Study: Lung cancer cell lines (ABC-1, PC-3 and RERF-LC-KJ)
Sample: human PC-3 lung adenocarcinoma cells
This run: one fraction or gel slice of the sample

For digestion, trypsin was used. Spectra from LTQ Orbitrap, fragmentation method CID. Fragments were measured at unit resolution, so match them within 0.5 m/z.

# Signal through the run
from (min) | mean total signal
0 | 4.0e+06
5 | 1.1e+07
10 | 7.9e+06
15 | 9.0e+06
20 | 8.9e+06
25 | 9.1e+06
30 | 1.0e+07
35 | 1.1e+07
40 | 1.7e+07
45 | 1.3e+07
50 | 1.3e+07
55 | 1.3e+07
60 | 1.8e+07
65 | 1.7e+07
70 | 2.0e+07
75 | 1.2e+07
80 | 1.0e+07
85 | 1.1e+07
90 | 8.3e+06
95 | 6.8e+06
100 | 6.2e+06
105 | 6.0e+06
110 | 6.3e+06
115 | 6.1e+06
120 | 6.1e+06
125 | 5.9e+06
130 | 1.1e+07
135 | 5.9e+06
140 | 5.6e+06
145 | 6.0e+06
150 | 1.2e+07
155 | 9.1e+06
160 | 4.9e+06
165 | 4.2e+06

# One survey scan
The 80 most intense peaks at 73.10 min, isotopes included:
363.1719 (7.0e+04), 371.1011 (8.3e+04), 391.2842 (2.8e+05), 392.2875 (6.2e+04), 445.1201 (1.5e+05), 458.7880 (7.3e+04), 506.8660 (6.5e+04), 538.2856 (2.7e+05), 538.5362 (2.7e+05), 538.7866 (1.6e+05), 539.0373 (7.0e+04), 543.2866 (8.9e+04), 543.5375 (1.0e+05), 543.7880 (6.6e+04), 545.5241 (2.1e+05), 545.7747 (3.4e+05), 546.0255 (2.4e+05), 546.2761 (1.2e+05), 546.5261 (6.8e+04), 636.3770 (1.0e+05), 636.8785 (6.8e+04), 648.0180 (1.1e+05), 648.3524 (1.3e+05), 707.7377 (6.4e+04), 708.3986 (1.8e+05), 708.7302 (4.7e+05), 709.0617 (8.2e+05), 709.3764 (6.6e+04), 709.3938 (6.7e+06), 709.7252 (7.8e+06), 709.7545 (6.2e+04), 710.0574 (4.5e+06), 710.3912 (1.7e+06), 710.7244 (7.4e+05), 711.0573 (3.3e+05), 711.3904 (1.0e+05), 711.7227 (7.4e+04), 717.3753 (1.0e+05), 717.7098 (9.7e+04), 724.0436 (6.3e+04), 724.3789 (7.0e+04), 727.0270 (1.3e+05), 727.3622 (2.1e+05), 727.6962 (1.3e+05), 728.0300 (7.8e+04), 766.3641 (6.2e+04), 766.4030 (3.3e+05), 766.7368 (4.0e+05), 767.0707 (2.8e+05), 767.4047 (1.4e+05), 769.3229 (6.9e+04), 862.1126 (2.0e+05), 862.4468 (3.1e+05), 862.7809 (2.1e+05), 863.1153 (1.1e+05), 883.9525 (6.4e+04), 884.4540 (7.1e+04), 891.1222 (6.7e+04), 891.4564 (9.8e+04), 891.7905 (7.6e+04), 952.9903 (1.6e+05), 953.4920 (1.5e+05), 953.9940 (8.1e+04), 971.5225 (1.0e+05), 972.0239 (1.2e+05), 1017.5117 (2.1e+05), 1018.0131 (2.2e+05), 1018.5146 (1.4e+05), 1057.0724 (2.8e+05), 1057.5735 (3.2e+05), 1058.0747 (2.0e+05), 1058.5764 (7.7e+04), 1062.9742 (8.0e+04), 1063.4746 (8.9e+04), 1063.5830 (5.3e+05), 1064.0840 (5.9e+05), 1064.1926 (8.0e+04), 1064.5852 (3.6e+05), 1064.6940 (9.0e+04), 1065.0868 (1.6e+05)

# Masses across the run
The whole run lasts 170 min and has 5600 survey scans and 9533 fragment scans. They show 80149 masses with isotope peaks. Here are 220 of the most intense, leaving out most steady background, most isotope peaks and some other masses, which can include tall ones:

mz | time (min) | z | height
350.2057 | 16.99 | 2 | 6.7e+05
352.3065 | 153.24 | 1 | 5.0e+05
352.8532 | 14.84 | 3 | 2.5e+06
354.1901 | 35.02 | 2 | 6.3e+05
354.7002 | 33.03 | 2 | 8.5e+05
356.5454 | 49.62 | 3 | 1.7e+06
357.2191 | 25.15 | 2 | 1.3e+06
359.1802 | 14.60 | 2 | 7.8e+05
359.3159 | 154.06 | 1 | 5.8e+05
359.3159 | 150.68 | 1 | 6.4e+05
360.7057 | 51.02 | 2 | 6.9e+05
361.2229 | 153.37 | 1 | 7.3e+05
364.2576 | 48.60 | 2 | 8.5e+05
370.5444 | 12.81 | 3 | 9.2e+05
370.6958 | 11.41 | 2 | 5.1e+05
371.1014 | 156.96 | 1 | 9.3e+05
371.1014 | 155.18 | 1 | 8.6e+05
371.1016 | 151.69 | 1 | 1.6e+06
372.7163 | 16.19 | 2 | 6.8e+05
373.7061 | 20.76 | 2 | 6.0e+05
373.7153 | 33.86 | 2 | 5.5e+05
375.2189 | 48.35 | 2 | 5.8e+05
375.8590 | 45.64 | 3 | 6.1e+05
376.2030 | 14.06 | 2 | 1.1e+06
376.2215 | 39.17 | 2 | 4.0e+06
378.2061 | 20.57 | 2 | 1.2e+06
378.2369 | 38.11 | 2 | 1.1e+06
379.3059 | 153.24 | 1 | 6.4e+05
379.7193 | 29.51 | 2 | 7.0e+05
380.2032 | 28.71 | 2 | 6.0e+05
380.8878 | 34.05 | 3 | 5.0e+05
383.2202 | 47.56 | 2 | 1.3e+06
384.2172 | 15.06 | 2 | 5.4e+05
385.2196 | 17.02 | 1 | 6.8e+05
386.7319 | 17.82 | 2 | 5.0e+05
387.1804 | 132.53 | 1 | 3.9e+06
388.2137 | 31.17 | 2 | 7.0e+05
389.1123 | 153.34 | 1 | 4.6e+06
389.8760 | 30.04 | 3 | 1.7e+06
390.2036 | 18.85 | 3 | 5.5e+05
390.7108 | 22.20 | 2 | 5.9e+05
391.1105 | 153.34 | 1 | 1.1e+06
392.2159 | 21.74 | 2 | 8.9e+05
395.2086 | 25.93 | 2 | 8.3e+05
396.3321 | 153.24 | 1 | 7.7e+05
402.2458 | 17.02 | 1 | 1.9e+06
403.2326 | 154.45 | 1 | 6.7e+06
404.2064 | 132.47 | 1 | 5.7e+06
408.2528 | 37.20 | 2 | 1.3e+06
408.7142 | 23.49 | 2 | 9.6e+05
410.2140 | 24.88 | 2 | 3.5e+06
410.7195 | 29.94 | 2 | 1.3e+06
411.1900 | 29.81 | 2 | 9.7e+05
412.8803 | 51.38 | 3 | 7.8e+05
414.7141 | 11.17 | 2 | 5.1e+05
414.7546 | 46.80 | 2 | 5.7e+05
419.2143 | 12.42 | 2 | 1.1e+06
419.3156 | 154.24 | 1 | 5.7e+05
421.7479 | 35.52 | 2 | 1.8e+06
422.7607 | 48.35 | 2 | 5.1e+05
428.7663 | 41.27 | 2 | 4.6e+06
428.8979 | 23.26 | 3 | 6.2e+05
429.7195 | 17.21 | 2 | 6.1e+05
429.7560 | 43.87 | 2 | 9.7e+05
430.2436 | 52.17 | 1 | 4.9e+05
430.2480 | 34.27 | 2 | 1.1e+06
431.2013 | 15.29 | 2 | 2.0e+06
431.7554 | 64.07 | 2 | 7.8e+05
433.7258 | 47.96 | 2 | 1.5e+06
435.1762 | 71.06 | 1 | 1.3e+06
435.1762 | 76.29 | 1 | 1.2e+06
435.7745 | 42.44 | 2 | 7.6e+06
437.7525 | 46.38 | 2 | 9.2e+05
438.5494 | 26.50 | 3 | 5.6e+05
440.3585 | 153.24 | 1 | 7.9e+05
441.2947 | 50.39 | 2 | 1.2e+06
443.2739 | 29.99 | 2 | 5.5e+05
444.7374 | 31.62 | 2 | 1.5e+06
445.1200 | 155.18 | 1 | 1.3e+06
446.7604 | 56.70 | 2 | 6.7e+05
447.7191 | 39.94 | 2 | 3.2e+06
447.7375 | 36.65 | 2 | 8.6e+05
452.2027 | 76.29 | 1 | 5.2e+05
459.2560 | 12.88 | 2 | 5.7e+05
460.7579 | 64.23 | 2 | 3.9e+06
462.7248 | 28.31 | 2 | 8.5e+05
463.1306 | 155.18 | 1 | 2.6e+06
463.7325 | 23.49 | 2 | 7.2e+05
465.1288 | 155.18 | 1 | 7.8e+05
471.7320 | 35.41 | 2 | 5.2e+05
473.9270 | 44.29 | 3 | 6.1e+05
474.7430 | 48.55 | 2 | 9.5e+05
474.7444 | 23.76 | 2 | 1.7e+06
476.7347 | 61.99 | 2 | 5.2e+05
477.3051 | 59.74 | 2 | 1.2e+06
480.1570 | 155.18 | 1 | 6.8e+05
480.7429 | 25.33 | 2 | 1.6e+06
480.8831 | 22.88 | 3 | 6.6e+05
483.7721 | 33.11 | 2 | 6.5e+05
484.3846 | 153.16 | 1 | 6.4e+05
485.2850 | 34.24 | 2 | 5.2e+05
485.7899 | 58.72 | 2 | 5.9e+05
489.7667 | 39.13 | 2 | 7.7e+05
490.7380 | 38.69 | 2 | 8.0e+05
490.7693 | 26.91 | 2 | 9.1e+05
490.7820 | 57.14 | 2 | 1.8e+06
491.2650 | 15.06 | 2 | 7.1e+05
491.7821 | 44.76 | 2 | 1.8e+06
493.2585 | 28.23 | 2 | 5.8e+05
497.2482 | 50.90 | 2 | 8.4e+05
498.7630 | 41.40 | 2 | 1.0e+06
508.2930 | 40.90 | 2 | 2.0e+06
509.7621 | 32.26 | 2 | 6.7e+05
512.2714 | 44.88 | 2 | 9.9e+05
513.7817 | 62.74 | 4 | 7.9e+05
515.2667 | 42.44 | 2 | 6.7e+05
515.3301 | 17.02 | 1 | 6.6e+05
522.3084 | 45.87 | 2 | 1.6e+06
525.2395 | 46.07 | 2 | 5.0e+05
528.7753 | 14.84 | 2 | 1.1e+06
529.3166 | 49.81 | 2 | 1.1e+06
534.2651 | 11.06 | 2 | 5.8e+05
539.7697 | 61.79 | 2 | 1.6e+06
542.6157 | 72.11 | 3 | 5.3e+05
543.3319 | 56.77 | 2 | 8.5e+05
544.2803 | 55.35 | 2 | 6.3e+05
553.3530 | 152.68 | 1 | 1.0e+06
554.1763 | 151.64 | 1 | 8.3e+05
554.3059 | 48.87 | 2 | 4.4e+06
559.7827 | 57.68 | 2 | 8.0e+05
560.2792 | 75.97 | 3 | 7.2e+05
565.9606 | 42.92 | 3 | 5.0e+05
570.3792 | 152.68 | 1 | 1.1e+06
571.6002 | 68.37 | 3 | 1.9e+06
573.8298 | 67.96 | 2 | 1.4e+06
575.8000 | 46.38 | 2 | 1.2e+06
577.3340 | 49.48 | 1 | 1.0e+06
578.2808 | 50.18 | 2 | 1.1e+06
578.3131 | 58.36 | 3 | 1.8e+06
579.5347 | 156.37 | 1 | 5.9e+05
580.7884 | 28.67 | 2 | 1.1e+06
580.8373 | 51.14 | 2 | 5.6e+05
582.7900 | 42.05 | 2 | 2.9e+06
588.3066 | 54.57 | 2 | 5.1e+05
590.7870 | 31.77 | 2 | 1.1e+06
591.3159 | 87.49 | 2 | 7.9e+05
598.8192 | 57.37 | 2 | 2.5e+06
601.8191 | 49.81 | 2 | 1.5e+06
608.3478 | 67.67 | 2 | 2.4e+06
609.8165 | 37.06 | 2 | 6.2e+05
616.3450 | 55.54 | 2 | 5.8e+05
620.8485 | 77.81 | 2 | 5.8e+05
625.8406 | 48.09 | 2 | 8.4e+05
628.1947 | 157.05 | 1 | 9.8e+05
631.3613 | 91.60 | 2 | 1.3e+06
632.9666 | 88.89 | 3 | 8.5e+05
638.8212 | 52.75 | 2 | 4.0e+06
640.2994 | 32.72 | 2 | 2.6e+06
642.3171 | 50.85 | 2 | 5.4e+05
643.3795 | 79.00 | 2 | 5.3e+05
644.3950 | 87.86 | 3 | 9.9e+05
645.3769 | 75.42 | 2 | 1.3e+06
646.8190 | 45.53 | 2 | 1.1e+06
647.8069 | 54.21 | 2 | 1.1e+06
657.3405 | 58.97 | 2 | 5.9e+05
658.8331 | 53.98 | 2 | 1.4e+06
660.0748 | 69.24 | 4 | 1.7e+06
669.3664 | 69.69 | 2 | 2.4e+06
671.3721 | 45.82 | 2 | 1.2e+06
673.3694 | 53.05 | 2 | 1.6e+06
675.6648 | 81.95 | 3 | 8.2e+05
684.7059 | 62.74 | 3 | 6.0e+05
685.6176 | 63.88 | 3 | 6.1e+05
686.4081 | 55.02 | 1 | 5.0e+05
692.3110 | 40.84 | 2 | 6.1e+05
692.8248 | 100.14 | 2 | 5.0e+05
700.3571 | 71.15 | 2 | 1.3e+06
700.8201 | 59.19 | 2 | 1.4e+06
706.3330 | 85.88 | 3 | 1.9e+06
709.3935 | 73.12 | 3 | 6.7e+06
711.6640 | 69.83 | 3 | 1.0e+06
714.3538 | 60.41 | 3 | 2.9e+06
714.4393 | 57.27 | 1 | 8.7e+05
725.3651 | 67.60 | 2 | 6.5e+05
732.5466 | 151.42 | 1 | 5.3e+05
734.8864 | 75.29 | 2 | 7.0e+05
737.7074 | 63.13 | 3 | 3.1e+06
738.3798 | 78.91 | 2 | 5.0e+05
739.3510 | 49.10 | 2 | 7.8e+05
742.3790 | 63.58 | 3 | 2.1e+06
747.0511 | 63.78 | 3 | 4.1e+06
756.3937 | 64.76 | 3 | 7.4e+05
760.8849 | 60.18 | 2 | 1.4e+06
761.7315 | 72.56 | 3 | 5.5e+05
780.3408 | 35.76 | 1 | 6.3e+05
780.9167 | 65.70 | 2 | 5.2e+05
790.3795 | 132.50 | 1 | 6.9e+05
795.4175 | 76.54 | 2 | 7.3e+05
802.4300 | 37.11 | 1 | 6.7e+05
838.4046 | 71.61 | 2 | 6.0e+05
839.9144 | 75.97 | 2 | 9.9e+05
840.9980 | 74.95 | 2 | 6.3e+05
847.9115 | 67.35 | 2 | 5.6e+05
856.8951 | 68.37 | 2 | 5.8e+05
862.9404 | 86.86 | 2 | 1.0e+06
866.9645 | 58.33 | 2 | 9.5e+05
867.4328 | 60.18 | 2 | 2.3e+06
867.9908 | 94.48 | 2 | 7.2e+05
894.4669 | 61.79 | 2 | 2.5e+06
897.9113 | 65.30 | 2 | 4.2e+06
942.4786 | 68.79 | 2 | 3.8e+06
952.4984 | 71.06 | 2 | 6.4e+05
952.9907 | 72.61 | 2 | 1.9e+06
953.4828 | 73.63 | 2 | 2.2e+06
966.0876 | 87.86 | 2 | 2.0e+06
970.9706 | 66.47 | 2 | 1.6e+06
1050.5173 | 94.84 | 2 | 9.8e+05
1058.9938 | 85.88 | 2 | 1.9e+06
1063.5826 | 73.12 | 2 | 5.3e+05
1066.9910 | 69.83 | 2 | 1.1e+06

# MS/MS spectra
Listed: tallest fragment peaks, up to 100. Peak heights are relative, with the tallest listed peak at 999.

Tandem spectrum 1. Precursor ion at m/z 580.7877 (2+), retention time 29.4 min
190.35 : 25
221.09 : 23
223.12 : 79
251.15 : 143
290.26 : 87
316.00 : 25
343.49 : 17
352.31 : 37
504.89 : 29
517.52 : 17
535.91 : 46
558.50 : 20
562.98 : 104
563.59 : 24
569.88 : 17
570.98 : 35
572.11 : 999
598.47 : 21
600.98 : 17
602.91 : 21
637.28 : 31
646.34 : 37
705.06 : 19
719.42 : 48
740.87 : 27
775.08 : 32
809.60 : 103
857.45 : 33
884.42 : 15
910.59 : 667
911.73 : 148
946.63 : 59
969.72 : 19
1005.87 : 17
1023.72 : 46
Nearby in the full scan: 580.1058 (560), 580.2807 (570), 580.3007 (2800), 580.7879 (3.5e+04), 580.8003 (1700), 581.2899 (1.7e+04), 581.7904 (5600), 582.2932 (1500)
Explained peaks:
- 646.34: y5
- 809.60: y6
- 910.59: y7
- 1023.72: y8
- 251.15: b2
- 352.31: b3
- 857.45: b7
- 223.12: a2
- 572.11: precursor-18^2
- 911.73: y7+i
Best candidate: HLTYENVER
ID confidence: confident

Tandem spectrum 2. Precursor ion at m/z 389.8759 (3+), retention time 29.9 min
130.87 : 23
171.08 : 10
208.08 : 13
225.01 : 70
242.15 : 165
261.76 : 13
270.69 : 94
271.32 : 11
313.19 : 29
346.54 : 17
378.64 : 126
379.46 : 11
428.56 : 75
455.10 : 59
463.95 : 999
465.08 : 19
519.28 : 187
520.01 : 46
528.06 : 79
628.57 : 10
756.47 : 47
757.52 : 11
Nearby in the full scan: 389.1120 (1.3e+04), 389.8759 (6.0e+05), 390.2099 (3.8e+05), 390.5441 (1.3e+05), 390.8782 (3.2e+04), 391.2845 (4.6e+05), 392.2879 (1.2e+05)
Explained peaks:
- 270.69: y4^2
- 756.47: y6
- 378.64: y6^2
- 428.56: y7^2
- 463.95: y8^2
- 528.06: y9^2
- 242.15: b2
- 313.19: b3
- 757.52: y6+i
Best candidate: LQAVTDDHIR
ID confidence: confident

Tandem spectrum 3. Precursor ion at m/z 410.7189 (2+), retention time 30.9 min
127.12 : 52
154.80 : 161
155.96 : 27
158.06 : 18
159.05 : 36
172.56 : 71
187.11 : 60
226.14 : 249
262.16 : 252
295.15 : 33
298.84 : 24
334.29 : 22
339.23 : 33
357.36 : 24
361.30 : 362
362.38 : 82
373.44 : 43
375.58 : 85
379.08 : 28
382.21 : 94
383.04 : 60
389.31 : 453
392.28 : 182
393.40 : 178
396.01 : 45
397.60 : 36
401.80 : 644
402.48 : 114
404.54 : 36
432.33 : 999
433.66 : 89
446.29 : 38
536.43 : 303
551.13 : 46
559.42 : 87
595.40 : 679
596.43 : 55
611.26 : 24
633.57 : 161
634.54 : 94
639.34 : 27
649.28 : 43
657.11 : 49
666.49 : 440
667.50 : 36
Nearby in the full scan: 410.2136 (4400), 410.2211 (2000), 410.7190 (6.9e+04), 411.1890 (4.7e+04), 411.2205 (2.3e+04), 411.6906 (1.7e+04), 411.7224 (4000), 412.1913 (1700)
Explained peaks:
- 262.16: y2
- 375.58: y3
- 432.33: y4
- 595.40: y5
- 666.49: y6
- 382.21: y7^2
- 226.14: b3
- 389.31: b4
- 446.29: b5
- 559.42: b6
- 158.06: y1-17
- 357.36: y3-18
- 127.12: a2
- 401.80: precursor-18^2
- 596.43: y5+i
- 667.50: y6+i
Best candidate: GPAYGLSR
ID confidence: confident

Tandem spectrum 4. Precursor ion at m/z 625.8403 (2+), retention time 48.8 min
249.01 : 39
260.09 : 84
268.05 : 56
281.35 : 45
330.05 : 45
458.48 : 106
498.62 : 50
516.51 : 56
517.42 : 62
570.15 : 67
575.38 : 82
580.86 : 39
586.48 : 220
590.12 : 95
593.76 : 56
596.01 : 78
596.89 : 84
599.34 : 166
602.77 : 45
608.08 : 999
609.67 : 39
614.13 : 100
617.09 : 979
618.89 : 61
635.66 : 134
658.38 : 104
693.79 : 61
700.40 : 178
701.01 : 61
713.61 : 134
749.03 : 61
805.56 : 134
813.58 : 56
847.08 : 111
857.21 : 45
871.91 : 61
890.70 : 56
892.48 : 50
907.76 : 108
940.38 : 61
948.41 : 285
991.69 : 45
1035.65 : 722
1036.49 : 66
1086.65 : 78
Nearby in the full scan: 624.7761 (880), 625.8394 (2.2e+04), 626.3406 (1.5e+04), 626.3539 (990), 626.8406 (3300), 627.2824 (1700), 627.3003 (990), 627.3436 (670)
Explained peaks:
- 260.09: y2
- 458.48: y4
- 586.48: y5
- 700.40: y6
- 948.41: y8
- 1035.65: y9
- 575.38: y10^2
- 892.48: b8
- 1086.65: b10-18
- 617.09: precursor-18^2
- 1036.49: y9+i
Best candidate: TNSTFNQVVLK
ID confidence: confident

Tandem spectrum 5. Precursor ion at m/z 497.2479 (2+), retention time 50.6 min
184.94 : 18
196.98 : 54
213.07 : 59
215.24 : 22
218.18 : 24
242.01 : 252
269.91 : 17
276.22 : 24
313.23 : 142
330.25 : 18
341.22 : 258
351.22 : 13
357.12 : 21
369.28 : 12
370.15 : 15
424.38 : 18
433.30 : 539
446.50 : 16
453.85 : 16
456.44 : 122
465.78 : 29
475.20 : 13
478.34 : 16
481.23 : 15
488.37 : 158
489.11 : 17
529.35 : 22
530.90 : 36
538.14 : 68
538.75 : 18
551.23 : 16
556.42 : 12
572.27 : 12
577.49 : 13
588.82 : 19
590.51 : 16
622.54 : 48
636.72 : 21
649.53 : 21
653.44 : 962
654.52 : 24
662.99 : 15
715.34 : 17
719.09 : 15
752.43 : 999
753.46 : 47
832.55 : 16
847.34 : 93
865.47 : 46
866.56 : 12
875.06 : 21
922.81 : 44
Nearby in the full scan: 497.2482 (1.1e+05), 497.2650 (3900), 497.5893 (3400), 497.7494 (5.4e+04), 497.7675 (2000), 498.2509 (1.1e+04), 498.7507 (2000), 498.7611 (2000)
Explained peaks:
- 276.22: y2
- 538.14: y4
- 653.44: y5
- 752.43: y6
- 865.47: y7
- 433.30: y7^2
- 242.01: b3
- 341.22: b4
- 456.44: b5
- 847.34: b8
- 313.23: a4
- 488.37: precursor-18^2
- 654.52: y5+i
- 753.46: y6+i
- 866.56: y7+i
Best candidate: AGLVDDFEK
ID confidence: confident

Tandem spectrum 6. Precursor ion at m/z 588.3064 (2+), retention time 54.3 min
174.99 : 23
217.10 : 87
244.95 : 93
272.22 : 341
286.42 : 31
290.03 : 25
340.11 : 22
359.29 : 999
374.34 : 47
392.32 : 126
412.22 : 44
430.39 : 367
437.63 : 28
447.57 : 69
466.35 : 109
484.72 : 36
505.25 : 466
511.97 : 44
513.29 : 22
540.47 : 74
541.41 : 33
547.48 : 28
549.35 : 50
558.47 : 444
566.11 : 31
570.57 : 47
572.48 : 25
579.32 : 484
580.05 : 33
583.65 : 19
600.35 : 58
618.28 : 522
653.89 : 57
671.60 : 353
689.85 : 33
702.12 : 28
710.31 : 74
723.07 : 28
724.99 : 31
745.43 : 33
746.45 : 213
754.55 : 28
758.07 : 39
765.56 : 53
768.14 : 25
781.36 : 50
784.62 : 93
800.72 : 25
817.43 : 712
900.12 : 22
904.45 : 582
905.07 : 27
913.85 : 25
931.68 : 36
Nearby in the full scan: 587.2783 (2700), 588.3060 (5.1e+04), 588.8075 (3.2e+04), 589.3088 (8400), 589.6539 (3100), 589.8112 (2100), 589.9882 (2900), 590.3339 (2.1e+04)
Explained peaks:
- 272.22: y2
- 359.29: y3
- 430.39: y4
- 558.47: y5
- 671.60: y6
- 784.62: y7
- 931.68: y8
- 466.35: y8^2
- 244.95: b2
- 392.32: b3
- 505.25: b4
- 618.28: b5
- 746.45: b6
- 817.43: b7
- 904.45: b8
- 412.22: y4-18
- 540.47: y5-18
- 374.34: b3-18
- 600.35: b5-18
- 217.10: a2
- 579.32: precursor-18^2
Best candidate: DEFLIQASPR
ID confidence: confident

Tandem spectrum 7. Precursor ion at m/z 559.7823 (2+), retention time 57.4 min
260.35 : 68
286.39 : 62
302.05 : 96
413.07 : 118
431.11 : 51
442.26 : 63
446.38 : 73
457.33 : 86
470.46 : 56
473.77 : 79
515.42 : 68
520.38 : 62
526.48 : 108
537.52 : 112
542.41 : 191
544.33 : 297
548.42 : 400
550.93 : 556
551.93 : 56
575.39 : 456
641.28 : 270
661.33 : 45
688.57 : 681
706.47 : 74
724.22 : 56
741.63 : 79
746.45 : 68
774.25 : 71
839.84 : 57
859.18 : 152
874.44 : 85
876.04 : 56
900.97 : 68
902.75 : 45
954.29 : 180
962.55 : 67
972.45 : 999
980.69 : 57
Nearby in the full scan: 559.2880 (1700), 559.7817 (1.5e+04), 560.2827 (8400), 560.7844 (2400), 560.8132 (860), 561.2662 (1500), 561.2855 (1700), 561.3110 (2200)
Explained peaks:
- 260.35: y2
- 575.39: y5
- 688.57: y6
- 473.77: y8^2
- 302.05: b3
- 431.11: b4
- 544.33: b5
- 746.45: b7
- 972.45: b9
- 442.26: y4-18
- 413.07: b4-18
- 526.48: b5-18
- 641.28: b6-18
- 550.93: precursor-18^2
Best candidate: GDEELDSLIK
ID confidence: confident

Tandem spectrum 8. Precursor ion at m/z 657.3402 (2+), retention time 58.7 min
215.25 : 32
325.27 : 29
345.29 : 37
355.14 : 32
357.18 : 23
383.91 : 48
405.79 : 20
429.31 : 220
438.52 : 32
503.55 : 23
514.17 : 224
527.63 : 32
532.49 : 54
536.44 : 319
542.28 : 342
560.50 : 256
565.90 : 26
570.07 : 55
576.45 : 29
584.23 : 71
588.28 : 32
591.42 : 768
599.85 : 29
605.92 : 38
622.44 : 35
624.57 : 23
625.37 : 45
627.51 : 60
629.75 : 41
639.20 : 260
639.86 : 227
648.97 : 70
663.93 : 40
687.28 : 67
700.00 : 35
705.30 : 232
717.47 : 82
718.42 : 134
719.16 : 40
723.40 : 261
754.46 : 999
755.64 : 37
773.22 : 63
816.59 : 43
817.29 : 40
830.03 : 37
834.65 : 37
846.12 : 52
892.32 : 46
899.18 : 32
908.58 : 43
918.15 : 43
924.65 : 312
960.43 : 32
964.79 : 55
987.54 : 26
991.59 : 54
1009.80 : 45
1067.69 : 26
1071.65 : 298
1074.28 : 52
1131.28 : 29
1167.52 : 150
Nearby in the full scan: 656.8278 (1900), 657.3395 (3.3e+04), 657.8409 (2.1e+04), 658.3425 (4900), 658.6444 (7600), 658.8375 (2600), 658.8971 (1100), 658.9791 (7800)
Explained peaks:
- 591.42: y6
- 754.46: y7
- 924.65: y9
- 1071.65: y10
- 536.44: y10^2
- 560.50: b5
- 723.40: b6
- 908.58: b8
- 1167.52: b11
- 429.31: b4-18
- 542.28: b5-18
- 705.30: b6-18
- 991.59: b9-18
- 215.25: a2
- 532.49: a5
- 755.64: y7+i
Best candidate: EIFGLYGQTTGK
ID confidence: confident

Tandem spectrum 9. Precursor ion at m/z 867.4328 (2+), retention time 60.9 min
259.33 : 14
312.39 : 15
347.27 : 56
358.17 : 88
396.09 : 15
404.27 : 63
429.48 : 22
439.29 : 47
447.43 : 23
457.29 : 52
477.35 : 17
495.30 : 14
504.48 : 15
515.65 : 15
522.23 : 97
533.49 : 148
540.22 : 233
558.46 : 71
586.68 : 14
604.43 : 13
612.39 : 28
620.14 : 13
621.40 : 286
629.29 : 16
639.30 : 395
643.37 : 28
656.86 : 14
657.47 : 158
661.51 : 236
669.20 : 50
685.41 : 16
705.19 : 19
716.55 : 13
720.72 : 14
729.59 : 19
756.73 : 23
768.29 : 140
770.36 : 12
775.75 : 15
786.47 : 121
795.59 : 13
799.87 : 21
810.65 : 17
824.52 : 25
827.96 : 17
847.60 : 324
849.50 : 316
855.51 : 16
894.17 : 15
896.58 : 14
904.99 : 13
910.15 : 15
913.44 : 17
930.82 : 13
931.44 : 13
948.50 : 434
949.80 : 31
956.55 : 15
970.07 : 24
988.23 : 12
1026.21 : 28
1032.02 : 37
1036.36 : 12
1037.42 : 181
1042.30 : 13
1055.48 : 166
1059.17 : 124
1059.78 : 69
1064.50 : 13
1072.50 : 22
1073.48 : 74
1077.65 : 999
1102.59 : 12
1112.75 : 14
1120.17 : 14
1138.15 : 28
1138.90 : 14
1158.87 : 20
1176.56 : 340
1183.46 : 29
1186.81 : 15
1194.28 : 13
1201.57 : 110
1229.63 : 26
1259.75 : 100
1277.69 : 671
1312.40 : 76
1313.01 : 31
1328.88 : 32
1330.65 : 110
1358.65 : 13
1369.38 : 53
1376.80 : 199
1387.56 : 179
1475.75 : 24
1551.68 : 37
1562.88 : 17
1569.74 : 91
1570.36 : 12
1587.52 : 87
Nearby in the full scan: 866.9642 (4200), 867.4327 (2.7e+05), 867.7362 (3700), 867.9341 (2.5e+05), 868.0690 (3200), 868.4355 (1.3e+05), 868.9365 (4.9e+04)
Explained peaks:
- 347.27: y3
- 404.27: y4
- 533.49: y5
- 661.51: y6
- 847.60: y7
- 948.50: y8
- 1077.65: y9
- 1176.56: y10
- 1277.69: y11
- 1376.80: y12
- 1475.75: y13
- 358.17: b3
- 457.29: b4
- 558.46: b5
- 657.47: b6
- 786.47: b7
- 1073.48: b9
- 1201.57: b10
- 1330.65: b11
- 1387.56: b12
- 643.37: y6-18
- 1259.75: y11-18
- 439.29: b4-18
- 540.22: b5-18
- 768.29: b7-18
- 1055.48: b9-18
- 1183.46: b10-18
- 1569.74: b14-18
- 429.48: a4
- 639.30: b6-18 or y11^2
Best candidate: EEVVTVETWQEGSLK
ID confidence: confident

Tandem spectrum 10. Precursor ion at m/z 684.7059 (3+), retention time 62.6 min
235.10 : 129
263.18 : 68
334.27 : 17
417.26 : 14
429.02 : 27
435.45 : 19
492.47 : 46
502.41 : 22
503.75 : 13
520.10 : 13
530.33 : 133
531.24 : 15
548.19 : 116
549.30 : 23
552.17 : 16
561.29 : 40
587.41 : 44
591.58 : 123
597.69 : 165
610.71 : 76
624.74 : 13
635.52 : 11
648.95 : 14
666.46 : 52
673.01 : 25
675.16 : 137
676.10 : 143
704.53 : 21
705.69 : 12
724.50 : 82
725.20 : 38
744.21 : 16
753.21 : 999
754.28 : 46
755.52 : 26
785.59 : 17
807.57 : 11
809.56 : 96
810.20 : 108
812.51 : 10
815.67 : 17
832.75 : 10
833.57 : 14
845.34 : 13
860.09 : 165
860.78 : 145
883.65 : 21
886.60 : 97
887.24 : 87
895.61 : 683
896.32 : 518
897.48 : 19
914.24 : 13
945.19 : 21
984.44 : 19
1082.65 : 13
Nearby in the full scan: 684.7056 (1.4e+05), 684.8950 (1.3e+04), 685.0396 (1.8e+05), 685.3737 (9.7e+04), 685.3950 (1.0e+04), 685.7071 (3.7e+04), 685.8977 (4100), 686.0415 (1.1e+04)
Explained peaks:
- 886.60: y7
- 492.47: y8^2
- 561.29: y9^2
- 610.71: y10^2
- 675.16: y11^2
- 724.50: y12^2
- 753.21: y13^2
- 502.41: y13^3
- 809.56: y14^2
- 860.09: y15^2
- 895.61: y16^2
- 597.69: y16^3
- 945.19: y17^2
- 263.18: b2
- 548.19: b5
- 704.53: b7
- 591.58: y16-18^3
- 530.33: b5-18
- 587.41: b6-18
- 235.10: a2
- 531.24: b5-18+i
- 549.30: b5+i
- 705.69: b7+i
Best candidate: YVATLGVEVHPLVFHTNR
ID confidence: confident

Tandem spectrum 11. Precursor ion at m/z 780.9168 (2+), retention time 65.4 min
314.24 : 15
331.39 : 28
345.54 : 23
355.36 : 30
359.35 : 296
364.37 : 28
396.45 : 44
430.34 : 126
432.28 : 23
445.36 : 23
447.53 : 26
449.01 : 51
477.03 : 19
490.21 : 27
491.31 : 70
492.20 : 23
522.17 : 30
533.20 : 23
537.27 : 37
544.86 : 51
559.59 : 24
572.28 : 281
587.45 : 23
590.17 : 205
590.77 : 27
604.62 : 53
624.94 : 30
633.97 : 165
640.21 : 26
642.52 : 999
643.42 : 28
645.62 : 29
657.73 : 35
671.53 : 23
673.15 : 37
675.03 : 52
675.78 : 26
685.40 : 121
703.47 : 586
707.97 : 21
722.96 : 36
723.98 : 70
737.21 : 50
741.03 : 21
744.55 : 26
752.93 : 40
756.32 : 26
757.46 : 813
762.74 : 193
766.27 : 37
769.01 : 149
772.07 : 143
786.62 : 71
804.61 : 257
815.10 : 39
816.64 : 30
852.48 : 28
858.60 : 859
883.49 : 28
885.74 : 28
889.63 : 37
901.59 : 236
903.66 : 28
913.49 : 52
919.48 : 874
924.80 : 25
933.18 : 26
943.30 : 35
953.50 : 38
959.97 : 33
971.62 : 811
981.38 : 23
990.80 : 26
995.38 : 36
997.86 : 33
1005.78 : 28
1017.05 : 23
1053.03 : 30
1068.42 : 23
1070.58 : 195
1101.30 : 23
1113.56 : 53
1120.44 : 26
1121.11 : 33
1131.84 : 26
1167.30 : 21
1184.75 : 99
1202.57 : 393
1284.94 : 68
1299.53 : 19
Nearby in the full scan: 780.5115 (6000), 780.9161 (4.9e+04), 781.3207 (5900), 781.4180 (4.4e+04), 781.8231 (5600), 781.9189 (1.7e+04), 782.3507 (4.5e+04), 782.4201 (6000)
Explained peaks:
- 359.35: y3
- 430.34: y4
- 642.52: y6
- 757.46: y7
- 858.60: y8
- 971.62: y9
- 1070.58: y10
- 491.31: b4
- 590.17: b5
- 703.47: b6
- 804.61: b7
- 919.48: b8
- 1131.84: b10
- 1202.57: b11
- 953.50: y9-18
- 633.97: y12-18^2
- 572.28: b5-18
- 685.40: b6-18
- 786.62: b7-18
- 901.59: b8-18
- 1184.75: b11-18
- 772.07: precursor-18^2
- 492.20: b4+i
- 643.42: y6+i
Best candidate: LYTLVLTDPDAPSR
ID confidence: confident

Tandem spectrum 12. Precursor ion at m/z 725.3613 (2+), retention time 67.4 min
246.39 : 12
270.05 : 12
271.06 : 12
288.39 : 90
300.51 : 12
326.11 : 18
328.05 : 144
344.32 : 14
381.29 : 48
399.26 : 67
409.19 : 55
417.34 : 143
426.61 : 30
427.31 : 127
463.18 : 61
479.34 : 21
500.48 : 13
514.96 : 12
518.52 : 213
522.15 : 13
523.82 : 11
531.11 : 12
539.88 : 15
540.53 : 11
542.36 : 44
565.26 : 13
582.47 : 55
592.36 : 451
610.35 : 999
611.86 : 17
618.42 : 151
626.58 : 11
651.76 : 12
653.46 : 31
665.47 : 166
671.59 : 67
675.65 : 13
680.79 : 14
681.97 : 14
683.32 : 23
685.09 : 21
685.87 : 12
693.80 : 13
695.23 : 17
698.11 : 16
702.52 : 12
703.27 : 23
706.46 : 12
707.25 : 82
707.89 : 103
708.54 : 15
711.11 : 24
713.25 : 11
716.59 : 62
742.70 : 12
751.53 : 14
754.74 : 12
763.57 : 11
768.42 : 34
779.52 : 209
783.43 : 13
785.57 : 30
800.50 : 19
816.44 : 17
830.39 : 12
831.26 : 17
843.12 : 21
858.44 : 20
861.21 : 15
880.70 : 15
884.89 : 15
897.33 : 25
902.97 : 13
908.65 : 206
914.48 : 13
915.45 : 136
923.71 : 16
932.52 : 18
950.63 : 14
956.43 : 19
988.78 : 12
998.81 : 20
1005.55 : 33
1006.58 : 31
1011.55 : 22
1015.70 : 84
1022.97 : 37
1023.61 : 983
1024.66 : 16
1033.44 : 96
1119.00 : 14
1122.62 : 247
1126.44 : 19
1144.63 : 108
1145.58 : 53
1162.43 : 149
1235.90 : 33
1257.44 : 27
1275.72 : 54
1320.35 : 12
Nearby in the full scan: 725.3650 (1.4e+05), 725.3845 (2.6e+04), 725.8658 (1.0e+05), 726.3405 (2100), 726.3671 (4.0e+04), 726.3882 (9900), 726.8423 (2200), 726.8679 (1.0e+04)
Explained peaks:
- 288.39: y2
- 417.34: y3
- 518.52: y4
- 665.47: y5
- 779.52: y6
- 908.65: y7
- 1023.61: y8
- 1122.62: y9
- 1235.90: y10
- 618.42: y10^2
- 328.05: b3
- 427.31: b4
- 542.36: b5
- 671.59: b6
- 785.57: b7
- 1033.44: b9
- 1162.43: b10
- 1275.72: b11
- 409.19: b4-18
- 653.46: b6-18
- 768.42: b7-17
- 915.45: b8-17
- 1015.70: b9-18
- 1144.63: b10-18
- 716.59: precursor-18^2
- 1024.66: y8+i
Best candidate: VDLVDENFTELR
ID confidence: confident

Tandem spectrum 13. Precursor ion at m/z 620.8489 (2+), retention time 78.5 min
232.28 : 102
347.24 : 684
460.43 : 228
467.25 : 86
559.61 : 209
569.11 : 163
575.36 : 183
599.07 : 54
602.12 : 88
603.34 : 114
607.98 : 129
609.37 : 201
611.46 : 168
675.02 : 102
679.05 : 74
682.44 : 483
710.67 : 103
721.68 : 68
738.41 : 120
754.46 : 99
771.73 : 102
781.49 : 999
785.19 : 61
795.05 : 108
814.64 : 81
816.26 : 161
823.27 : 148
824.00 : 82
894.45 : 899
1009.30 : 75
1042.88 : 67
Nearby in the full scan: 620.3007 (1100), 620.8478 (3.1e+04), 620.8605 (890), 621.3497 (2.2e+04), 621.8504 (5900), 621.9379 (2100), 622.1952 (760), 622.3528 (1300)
Explained peaks:
- 232.28: y2
- 347.24: y3
- 460.43: y4
- 559.61: y5
- 771.73: y7
- 682.44: b6
- 781.49: b7
- 894.45: b8
- 754.46: y7-17
Best candidate: (+42.01)-AEVQVLVLDGR
ID confidence: confident

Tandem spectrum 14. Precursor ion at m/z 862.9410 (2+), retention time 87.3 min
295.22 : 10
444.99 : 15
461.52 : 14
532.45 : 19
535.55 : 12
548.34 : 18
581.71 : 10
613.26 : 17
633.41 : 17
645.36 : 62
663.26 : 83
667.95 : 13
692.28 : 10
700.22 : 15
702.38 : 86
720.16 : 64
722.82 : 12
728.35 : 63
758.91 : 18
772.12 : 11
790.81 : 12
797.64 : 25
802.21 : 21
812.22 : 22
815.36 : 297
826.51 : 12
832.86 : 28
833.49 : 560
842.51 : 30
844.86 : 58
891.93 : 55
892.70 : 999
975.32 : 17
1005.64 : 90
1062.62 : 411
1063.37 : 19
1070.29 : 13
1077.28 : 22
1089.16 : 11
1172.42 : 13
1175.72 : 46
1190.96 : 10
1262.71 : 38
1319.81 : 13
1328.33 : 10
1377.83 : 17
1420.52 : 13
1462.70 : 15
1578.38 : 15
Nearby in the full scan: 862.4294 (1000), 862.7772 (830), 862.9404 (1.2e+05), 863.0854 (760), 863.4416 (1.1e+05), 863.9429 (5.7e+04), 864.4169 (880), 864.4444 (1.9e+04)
Explained peaks:
- 892.70: y8
- 1005.64: y9
- 1062.62: y10
- 1175.72: y11
- 1262.71: y12
- 663.26: b6
- 833.49: b8
- 645.36: b6-18
- 702.38: b7-18
- 815.36: b8-18
Best candidate: EFADSLGIPFLETSAK
ID confidence: confident

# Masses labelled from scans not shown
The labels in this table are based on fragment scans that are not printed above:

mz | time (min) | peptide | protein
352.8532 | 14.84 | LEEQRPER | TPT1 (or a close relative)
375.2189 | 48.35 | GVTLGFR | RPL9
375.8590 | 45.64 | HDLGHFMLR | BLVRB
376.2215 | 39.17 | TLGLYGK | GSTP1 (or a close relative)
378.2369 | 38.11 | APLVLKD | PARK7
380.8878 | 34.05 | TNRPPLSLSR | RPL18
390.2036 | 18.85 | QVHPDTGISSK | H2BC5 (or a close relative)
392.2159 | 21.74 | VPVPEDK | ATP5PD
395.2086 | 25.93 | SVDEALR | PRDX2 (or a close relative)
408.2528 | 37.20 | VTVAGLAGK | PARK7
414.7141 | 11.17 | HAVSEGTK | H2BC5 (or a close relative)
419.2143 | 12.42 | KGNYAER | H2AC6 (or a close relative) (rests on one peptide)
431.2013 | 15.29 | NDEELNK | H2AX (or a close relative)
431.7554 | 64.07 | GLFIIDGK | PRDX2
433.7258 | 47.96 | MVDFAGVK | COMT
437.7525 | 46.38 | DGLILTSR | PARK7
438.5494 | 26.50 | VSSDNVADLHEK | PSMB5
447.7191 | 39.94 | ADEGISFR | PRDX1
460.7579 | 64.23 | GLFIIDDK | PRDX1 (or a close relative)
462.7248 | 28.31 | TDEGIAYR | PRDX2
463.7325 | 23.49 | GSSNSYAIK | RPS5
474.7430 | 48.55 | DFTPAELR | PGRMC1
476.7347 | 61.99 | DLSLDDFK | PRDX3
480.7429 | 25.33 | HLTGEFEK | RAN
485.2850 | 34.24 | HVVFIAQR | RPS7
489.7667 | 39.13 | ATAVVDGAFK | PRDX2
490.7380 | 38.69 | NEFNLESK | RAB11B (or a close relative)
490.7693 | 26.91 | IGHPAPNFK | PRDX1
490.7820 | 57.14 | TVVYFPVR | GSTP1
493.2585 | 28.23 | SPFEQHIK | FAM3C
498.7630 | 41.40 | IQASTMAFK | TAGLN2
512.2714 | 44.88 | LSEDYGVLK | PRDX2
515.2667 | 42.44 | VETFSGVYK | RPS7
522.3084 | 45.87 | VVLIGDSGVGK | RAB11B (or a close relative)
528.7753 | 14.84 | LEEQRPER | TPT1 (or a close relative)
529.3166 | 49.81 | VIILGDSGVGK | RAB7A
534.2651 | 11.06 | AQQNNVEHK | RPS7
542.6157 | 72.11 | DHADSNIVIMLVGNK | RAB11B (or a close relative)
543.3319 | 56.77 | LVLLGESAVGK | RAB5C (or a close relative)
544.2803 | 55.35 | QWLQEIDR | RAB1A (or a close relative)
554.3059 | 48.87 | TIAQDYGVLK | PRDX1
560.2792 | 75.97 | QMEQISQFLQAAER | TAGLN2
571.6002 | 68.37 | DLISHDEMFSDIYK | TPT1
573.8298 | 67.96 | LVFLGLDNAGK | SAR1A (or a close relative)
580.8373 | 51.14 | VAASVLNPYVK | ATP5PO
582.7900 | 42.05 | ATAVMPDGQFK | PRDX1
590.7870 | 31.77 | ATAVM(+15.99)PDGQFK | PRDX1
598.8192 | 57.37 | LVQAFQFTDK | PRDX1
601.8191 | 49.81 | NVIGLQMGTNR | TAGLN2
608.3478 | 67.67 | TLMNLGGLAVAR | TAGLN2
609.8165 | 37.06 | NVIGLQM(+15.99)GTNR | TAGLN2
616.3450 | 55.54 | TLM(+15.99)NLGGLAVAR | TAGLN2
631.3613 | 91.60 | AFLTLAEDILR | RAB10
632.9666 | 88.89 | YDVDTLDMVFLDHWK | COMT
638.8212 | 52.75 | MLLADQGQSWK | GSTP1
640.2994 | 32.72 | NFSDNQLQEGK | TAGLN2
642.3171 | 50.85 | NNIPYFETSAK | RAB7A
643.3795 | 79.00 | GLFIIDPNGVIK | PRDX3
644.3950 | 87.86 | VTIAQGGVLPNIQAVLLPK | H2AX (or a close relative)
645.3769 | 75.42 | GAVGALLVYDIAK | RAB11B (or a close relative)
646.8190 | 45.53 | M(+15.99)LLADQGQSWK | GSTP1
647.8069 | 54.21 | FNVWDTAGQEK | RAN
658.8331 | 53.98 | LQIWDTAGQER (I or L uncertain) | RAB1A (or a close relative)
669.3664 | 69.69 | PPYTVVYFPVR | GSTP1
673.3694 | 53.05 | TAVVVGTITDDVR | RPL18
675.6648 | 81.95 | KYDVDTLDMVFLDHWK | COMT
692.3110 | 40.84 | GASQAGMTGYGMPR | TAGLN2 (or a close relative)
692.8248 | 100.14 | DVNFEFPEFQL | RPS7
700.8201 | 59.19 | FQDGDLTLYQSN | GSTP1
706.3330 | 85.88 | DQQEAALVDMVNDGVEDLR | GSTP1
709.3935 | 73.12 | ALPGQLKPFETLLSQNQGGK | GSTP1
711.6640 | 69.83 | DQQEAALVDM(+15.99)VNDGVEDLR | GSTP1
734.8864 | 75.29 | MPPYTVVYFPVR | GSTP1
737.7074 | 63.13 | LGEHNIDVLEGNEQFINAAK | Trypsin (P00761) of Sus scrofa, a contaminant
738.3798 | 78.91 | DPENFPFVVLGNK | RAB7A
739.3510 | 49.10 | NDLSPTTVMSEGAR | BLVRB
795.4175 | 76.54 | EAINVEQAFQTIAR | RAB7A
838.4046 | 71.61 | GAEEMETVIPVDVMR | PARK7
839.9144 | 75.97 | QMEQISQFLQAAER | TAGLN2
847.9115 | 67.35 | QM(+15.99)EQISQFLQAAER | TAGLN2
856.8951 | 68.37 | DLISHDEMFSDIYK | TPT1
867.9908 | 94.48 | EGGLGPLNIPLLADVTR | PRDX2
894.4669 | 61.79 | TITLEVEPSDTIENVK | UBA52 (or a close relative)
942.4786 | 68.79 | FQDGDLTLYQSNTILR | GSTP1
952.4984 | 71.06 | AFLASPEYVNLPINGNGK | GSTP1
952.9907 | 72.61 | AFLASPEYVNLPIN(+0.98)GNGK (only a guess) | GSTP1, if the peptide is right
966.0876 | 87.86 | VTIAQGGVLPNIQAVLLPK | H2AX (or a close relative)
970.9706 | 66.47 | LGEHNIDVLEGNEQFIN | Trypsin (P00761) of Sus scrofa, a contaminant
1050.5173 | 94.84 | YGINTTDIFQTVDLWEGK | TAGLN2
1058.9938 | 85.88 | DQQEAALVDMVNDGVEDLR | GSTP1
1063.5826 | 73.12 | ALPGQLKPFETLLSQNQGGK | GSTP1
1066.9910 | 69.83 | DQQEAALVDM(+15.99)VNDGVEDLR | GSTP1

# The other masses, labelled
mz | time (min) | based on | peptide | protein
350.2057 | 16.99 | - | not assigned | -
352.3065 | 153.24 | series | probably a PEG-type polymer or detergent, one of a series with steps of C2H4O | -
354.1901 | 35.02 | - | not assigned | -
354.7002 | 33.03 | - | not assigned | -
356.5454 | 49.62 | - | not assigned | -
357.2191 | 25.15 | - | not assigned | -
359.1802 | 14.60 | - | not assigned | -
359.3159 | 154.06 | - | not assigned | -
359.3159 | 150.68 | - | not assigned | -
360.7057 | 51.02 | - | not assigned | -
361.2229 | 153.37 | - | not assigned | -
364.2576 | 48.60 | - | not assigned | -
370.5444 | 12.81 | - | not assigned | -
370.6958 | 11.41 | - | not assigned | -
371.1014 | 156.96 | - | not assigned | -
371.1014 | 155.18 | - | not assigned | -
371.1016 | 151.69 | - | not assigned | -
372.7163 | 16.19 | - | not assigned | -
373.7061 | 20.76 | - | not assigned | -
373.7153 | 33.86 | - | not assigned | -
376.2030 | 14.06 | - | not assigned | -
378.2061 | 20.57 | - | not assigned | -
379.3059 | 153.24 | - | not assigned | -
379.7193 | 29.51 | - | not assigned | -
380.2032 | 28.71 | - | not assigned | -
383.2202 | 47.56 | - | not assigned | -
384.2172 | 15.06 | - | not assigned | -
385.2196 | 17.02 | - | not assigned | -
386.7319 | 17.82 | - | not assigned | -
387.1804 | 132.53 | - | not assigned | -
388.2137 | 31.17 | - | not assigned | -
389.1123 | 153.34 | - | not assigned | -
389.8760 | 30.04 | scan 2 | LQAVTDDHIR | BLVRB
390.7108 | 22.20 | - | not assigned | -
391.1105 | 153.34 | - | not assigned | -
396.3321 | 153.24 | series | probably a PEG-type polymer or detergent, one of a series with steps of C2H4O | -
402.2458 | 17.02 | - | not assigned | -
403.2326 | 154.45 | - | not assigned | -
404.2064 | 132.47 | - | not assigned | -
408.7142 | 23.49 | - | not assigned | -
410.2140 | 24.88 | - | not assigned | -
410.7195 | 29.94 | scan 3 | GPAYGLSR | TAGLN2
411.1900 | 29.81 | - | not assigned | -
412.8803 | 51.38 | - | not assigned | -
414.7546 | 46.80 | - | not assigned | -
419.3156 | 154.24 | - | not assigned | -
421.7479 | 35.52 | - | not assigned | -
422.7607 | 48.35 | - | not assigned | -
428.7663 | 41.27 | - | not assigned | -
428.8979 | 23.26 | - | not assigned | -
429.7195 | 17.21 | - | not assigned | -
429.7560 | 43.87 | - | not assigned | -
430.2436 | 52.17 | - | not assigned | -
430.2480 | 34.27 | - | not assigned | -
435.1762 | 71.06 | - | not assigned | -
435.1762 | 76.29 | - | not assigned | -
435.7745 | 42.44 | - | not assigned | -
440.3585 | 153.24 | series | probably a PEG-type polymer or detergent, one of a series with steps of C2H4O | -
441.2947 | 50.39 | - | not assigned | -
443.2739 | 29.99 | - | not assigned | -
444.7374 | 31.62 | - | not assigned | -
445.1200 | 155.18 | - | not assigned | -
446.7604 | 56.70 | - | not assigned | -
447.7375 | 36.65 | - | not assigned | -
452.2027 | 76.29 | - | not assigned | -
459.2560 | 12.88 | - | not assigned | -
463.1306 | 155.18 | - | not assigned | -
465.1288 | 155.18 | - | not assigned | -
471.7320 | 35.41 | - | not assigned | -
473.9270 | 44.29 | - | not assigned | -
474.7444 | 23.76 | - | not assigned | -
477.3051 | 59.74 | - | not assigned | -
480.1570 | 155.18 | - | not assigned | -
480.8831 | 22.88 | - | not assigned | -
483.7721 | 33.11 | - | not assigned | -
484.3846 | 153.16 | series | probably a PEG-type polymer or detergent, one of a series with steps of C2H4O | -
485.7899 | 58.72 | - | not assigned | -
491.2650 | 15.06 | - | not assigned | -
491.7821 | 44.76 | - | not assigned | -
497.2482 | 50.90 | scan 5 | AGLVDDFEK | ATP5PD
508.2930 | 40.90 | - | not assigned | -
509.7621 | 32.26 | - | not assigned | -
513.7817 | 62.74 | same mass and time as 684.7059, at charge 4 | YVATLGVEVHPLVFHTNR | RAN
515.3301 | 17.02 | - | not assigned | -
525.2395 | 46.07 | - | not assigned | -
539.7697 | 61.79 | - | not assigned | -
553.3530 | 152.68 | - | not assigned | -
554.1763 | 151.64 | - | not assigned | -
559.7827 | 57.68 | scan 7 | GDEELDSLIK | H2AZ1 (or a close relative)
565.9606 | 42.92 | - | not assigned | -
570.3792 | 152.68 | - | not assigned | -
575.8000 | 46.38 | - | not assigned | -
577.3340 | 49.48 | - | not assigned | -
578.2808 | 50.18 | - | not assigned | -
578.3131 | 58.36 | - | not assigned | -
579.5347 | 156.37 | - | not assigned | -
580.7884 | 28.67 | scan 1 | HLTYENVER | RAB11B (or a close relative)
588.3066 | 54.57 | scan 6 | DEFLIQASPR | RAB7A
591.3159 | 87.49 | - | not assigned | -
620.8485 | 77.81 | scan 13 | (+42.01)-AEVQVLVLDGR | RPL13A
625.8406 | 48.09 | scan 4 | TNSTFNQVVLK | RPL18
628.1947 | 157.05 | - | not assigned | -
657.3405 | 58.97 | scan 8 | EIFGLYGQTTGK | SAR1A
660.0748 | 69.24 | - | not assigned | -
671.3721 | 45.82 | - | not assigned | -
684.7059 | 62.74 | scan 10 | YVATLGVEVHPLVFHTNR | RAN
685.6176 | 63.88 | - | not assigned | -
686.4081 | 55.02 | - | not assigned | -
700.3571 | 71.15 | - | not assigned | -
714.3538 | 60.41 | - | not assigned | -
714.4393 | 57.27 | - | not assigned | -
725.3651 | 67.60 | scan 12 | VDLVDENFTELR | UBE2K
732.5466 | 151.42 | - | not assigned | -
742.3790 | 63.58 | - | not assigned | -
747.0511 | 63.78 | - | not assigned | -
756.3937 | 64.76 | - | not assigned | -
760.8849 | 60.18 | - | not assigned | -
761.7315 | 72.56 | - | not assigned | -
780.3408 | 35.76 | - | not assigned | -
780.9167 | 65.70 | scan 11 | LYTLVLTDPDAPSR | PEBP1
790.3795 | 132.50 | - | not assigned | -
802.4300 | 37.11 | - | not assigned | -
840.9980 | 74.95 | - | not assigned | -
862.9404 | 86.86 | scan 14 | EFADSLGIPFLETSAK | RAB1A (or a close relative)
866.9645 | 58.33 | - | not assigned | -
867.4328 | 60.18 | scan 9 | EEVVTVETWQEGSLK | GSTP1
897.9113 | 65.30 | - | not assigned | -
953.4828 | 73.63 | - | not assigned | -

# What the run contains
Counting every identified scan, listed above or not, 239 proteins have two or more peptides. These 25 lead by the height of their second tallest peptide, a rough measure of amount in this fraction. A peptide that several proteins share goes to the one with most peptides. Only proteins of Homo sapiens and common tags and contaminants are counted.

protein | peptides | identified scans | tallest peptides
Peroxiredoxin-1 (PRDX1, Q06830) | 13 | 35 | 4.9e+06 4.4e+06 3.9e+06
Glutathione S-transferase P (GSTP1, P09211) | 21 | 76 | 6.7e+06 4.0e+06 4.0e+06
Trypsin (P00761, Sus scrofa), a common contaminant | 8 | 19 | 7.1e+06 3.1e+06 1.8e+06
Histone H2AX (H2AX, P16104) (or a close relative) | 7 | 19 | 4.1e+06 3.0e+06 2.0e+06
Transgelin-2 (TAGLN2, P37802) | 17 | 40 | 2.6e+06 2.4e+06 1.7e+06
Ubiquitin-ribosomal protein eL40 fusion protein (UBA52, P62987) (or a close relative) | 4 | 6 | 2.5e+06 2.3e+06 2.0e+06
Translationally-controlled tumor protein (TPT1, P13693) | 6 | 12 | 2.5e+06 1.9e+06 3.8e+05
Large ribosomal subunit protein eL18 (RPL18, Q07020) | 5 | 7 | 1.6e+06 1.5e+06 8.4e+05
Ras-related protein Rab-1A (RAB1A, P62820) | 12 | 21 | 2.3e+06 1.4e+06 1.0e+06
Ras-related protein Rab-11B (RAB11B, Q15907) | 12 | 21 | 1.6e+06 1.3e+06 1.1e+06
GTP-binding nuclear protein Ran (RAN, P62826) | 10 | 17 | 1.6e+06 1.3e+06 1.1e+06
Parkinson disease protein 7 (PARK7, Q99497) | 10 | 14 | 1.3e+06 1.1e+06 9.2e+05
Flavin reductase (NADPH) (BLVRB, P30043) | 6 | 17 | 1.7e+06 1.0e+06 7.8e+05
Peroxiredoxin-2 (PRDX2, P32119) | 10 | 13 | 9.9e+05 8.5e+05 8.3e+05
Catechol O-methyltransferase (COMT, P21964) | 7 | 13 | 1.5e+06 8.5e+05 8.2e+05
ATP synthase peripheral stalk subunit d, mitochondrial (ATP5PD, O75947) | 10 | 18 | 8.9e+05 8.4e+05 4.2e+05
Ras-related protein Rab-7a (RAB7A, P51149) | 12 | 18 | 1.1e+06 7.4e+05 7.3e+05
Small ribosomal subunit protein eS7 (RPS7, P62081) | 8 | 13 | 1.3e+06 7.2e+05 6.7e+05
Small ribosomal subunit protein uS7 (RPS5, P46782) | 6 | 8 | 1.6e+06 7.2e+05 4.2e+05
Small COPII coat GTPase SAR1A (SAR1A, Q9NR31) | 5 | 6 | 1.4e+06 5.9e+05 4.6e+05
Large ribosomal subunit protein uL6 (RPL9, P32969) | 8 | 11 | 7.9e+05 5.8e+05 3.5e+05
Large ribosomal subunit protein uL13 (RPL13A, P40429) | 5 | 6 | 6.4e+05 5.8e+05 2.4e+05
Thioredoxin-dependent peroxide reductase, mitochondrial (PRDX3, P30048) | 7 | 10 | 7.7e+05 5.3e+05 5.2e+05
Histone H2B type 1-D (H2BC5, P58876) (or a close relative) | 4 | 4 | 5.5e+05 5.2e+05 5.1e+05
Membrane-associated progesterone receptor component 1 (PGRMC1, O00264) | 6 | 9 | 9.5e+05 4.8e+05 3.4e+05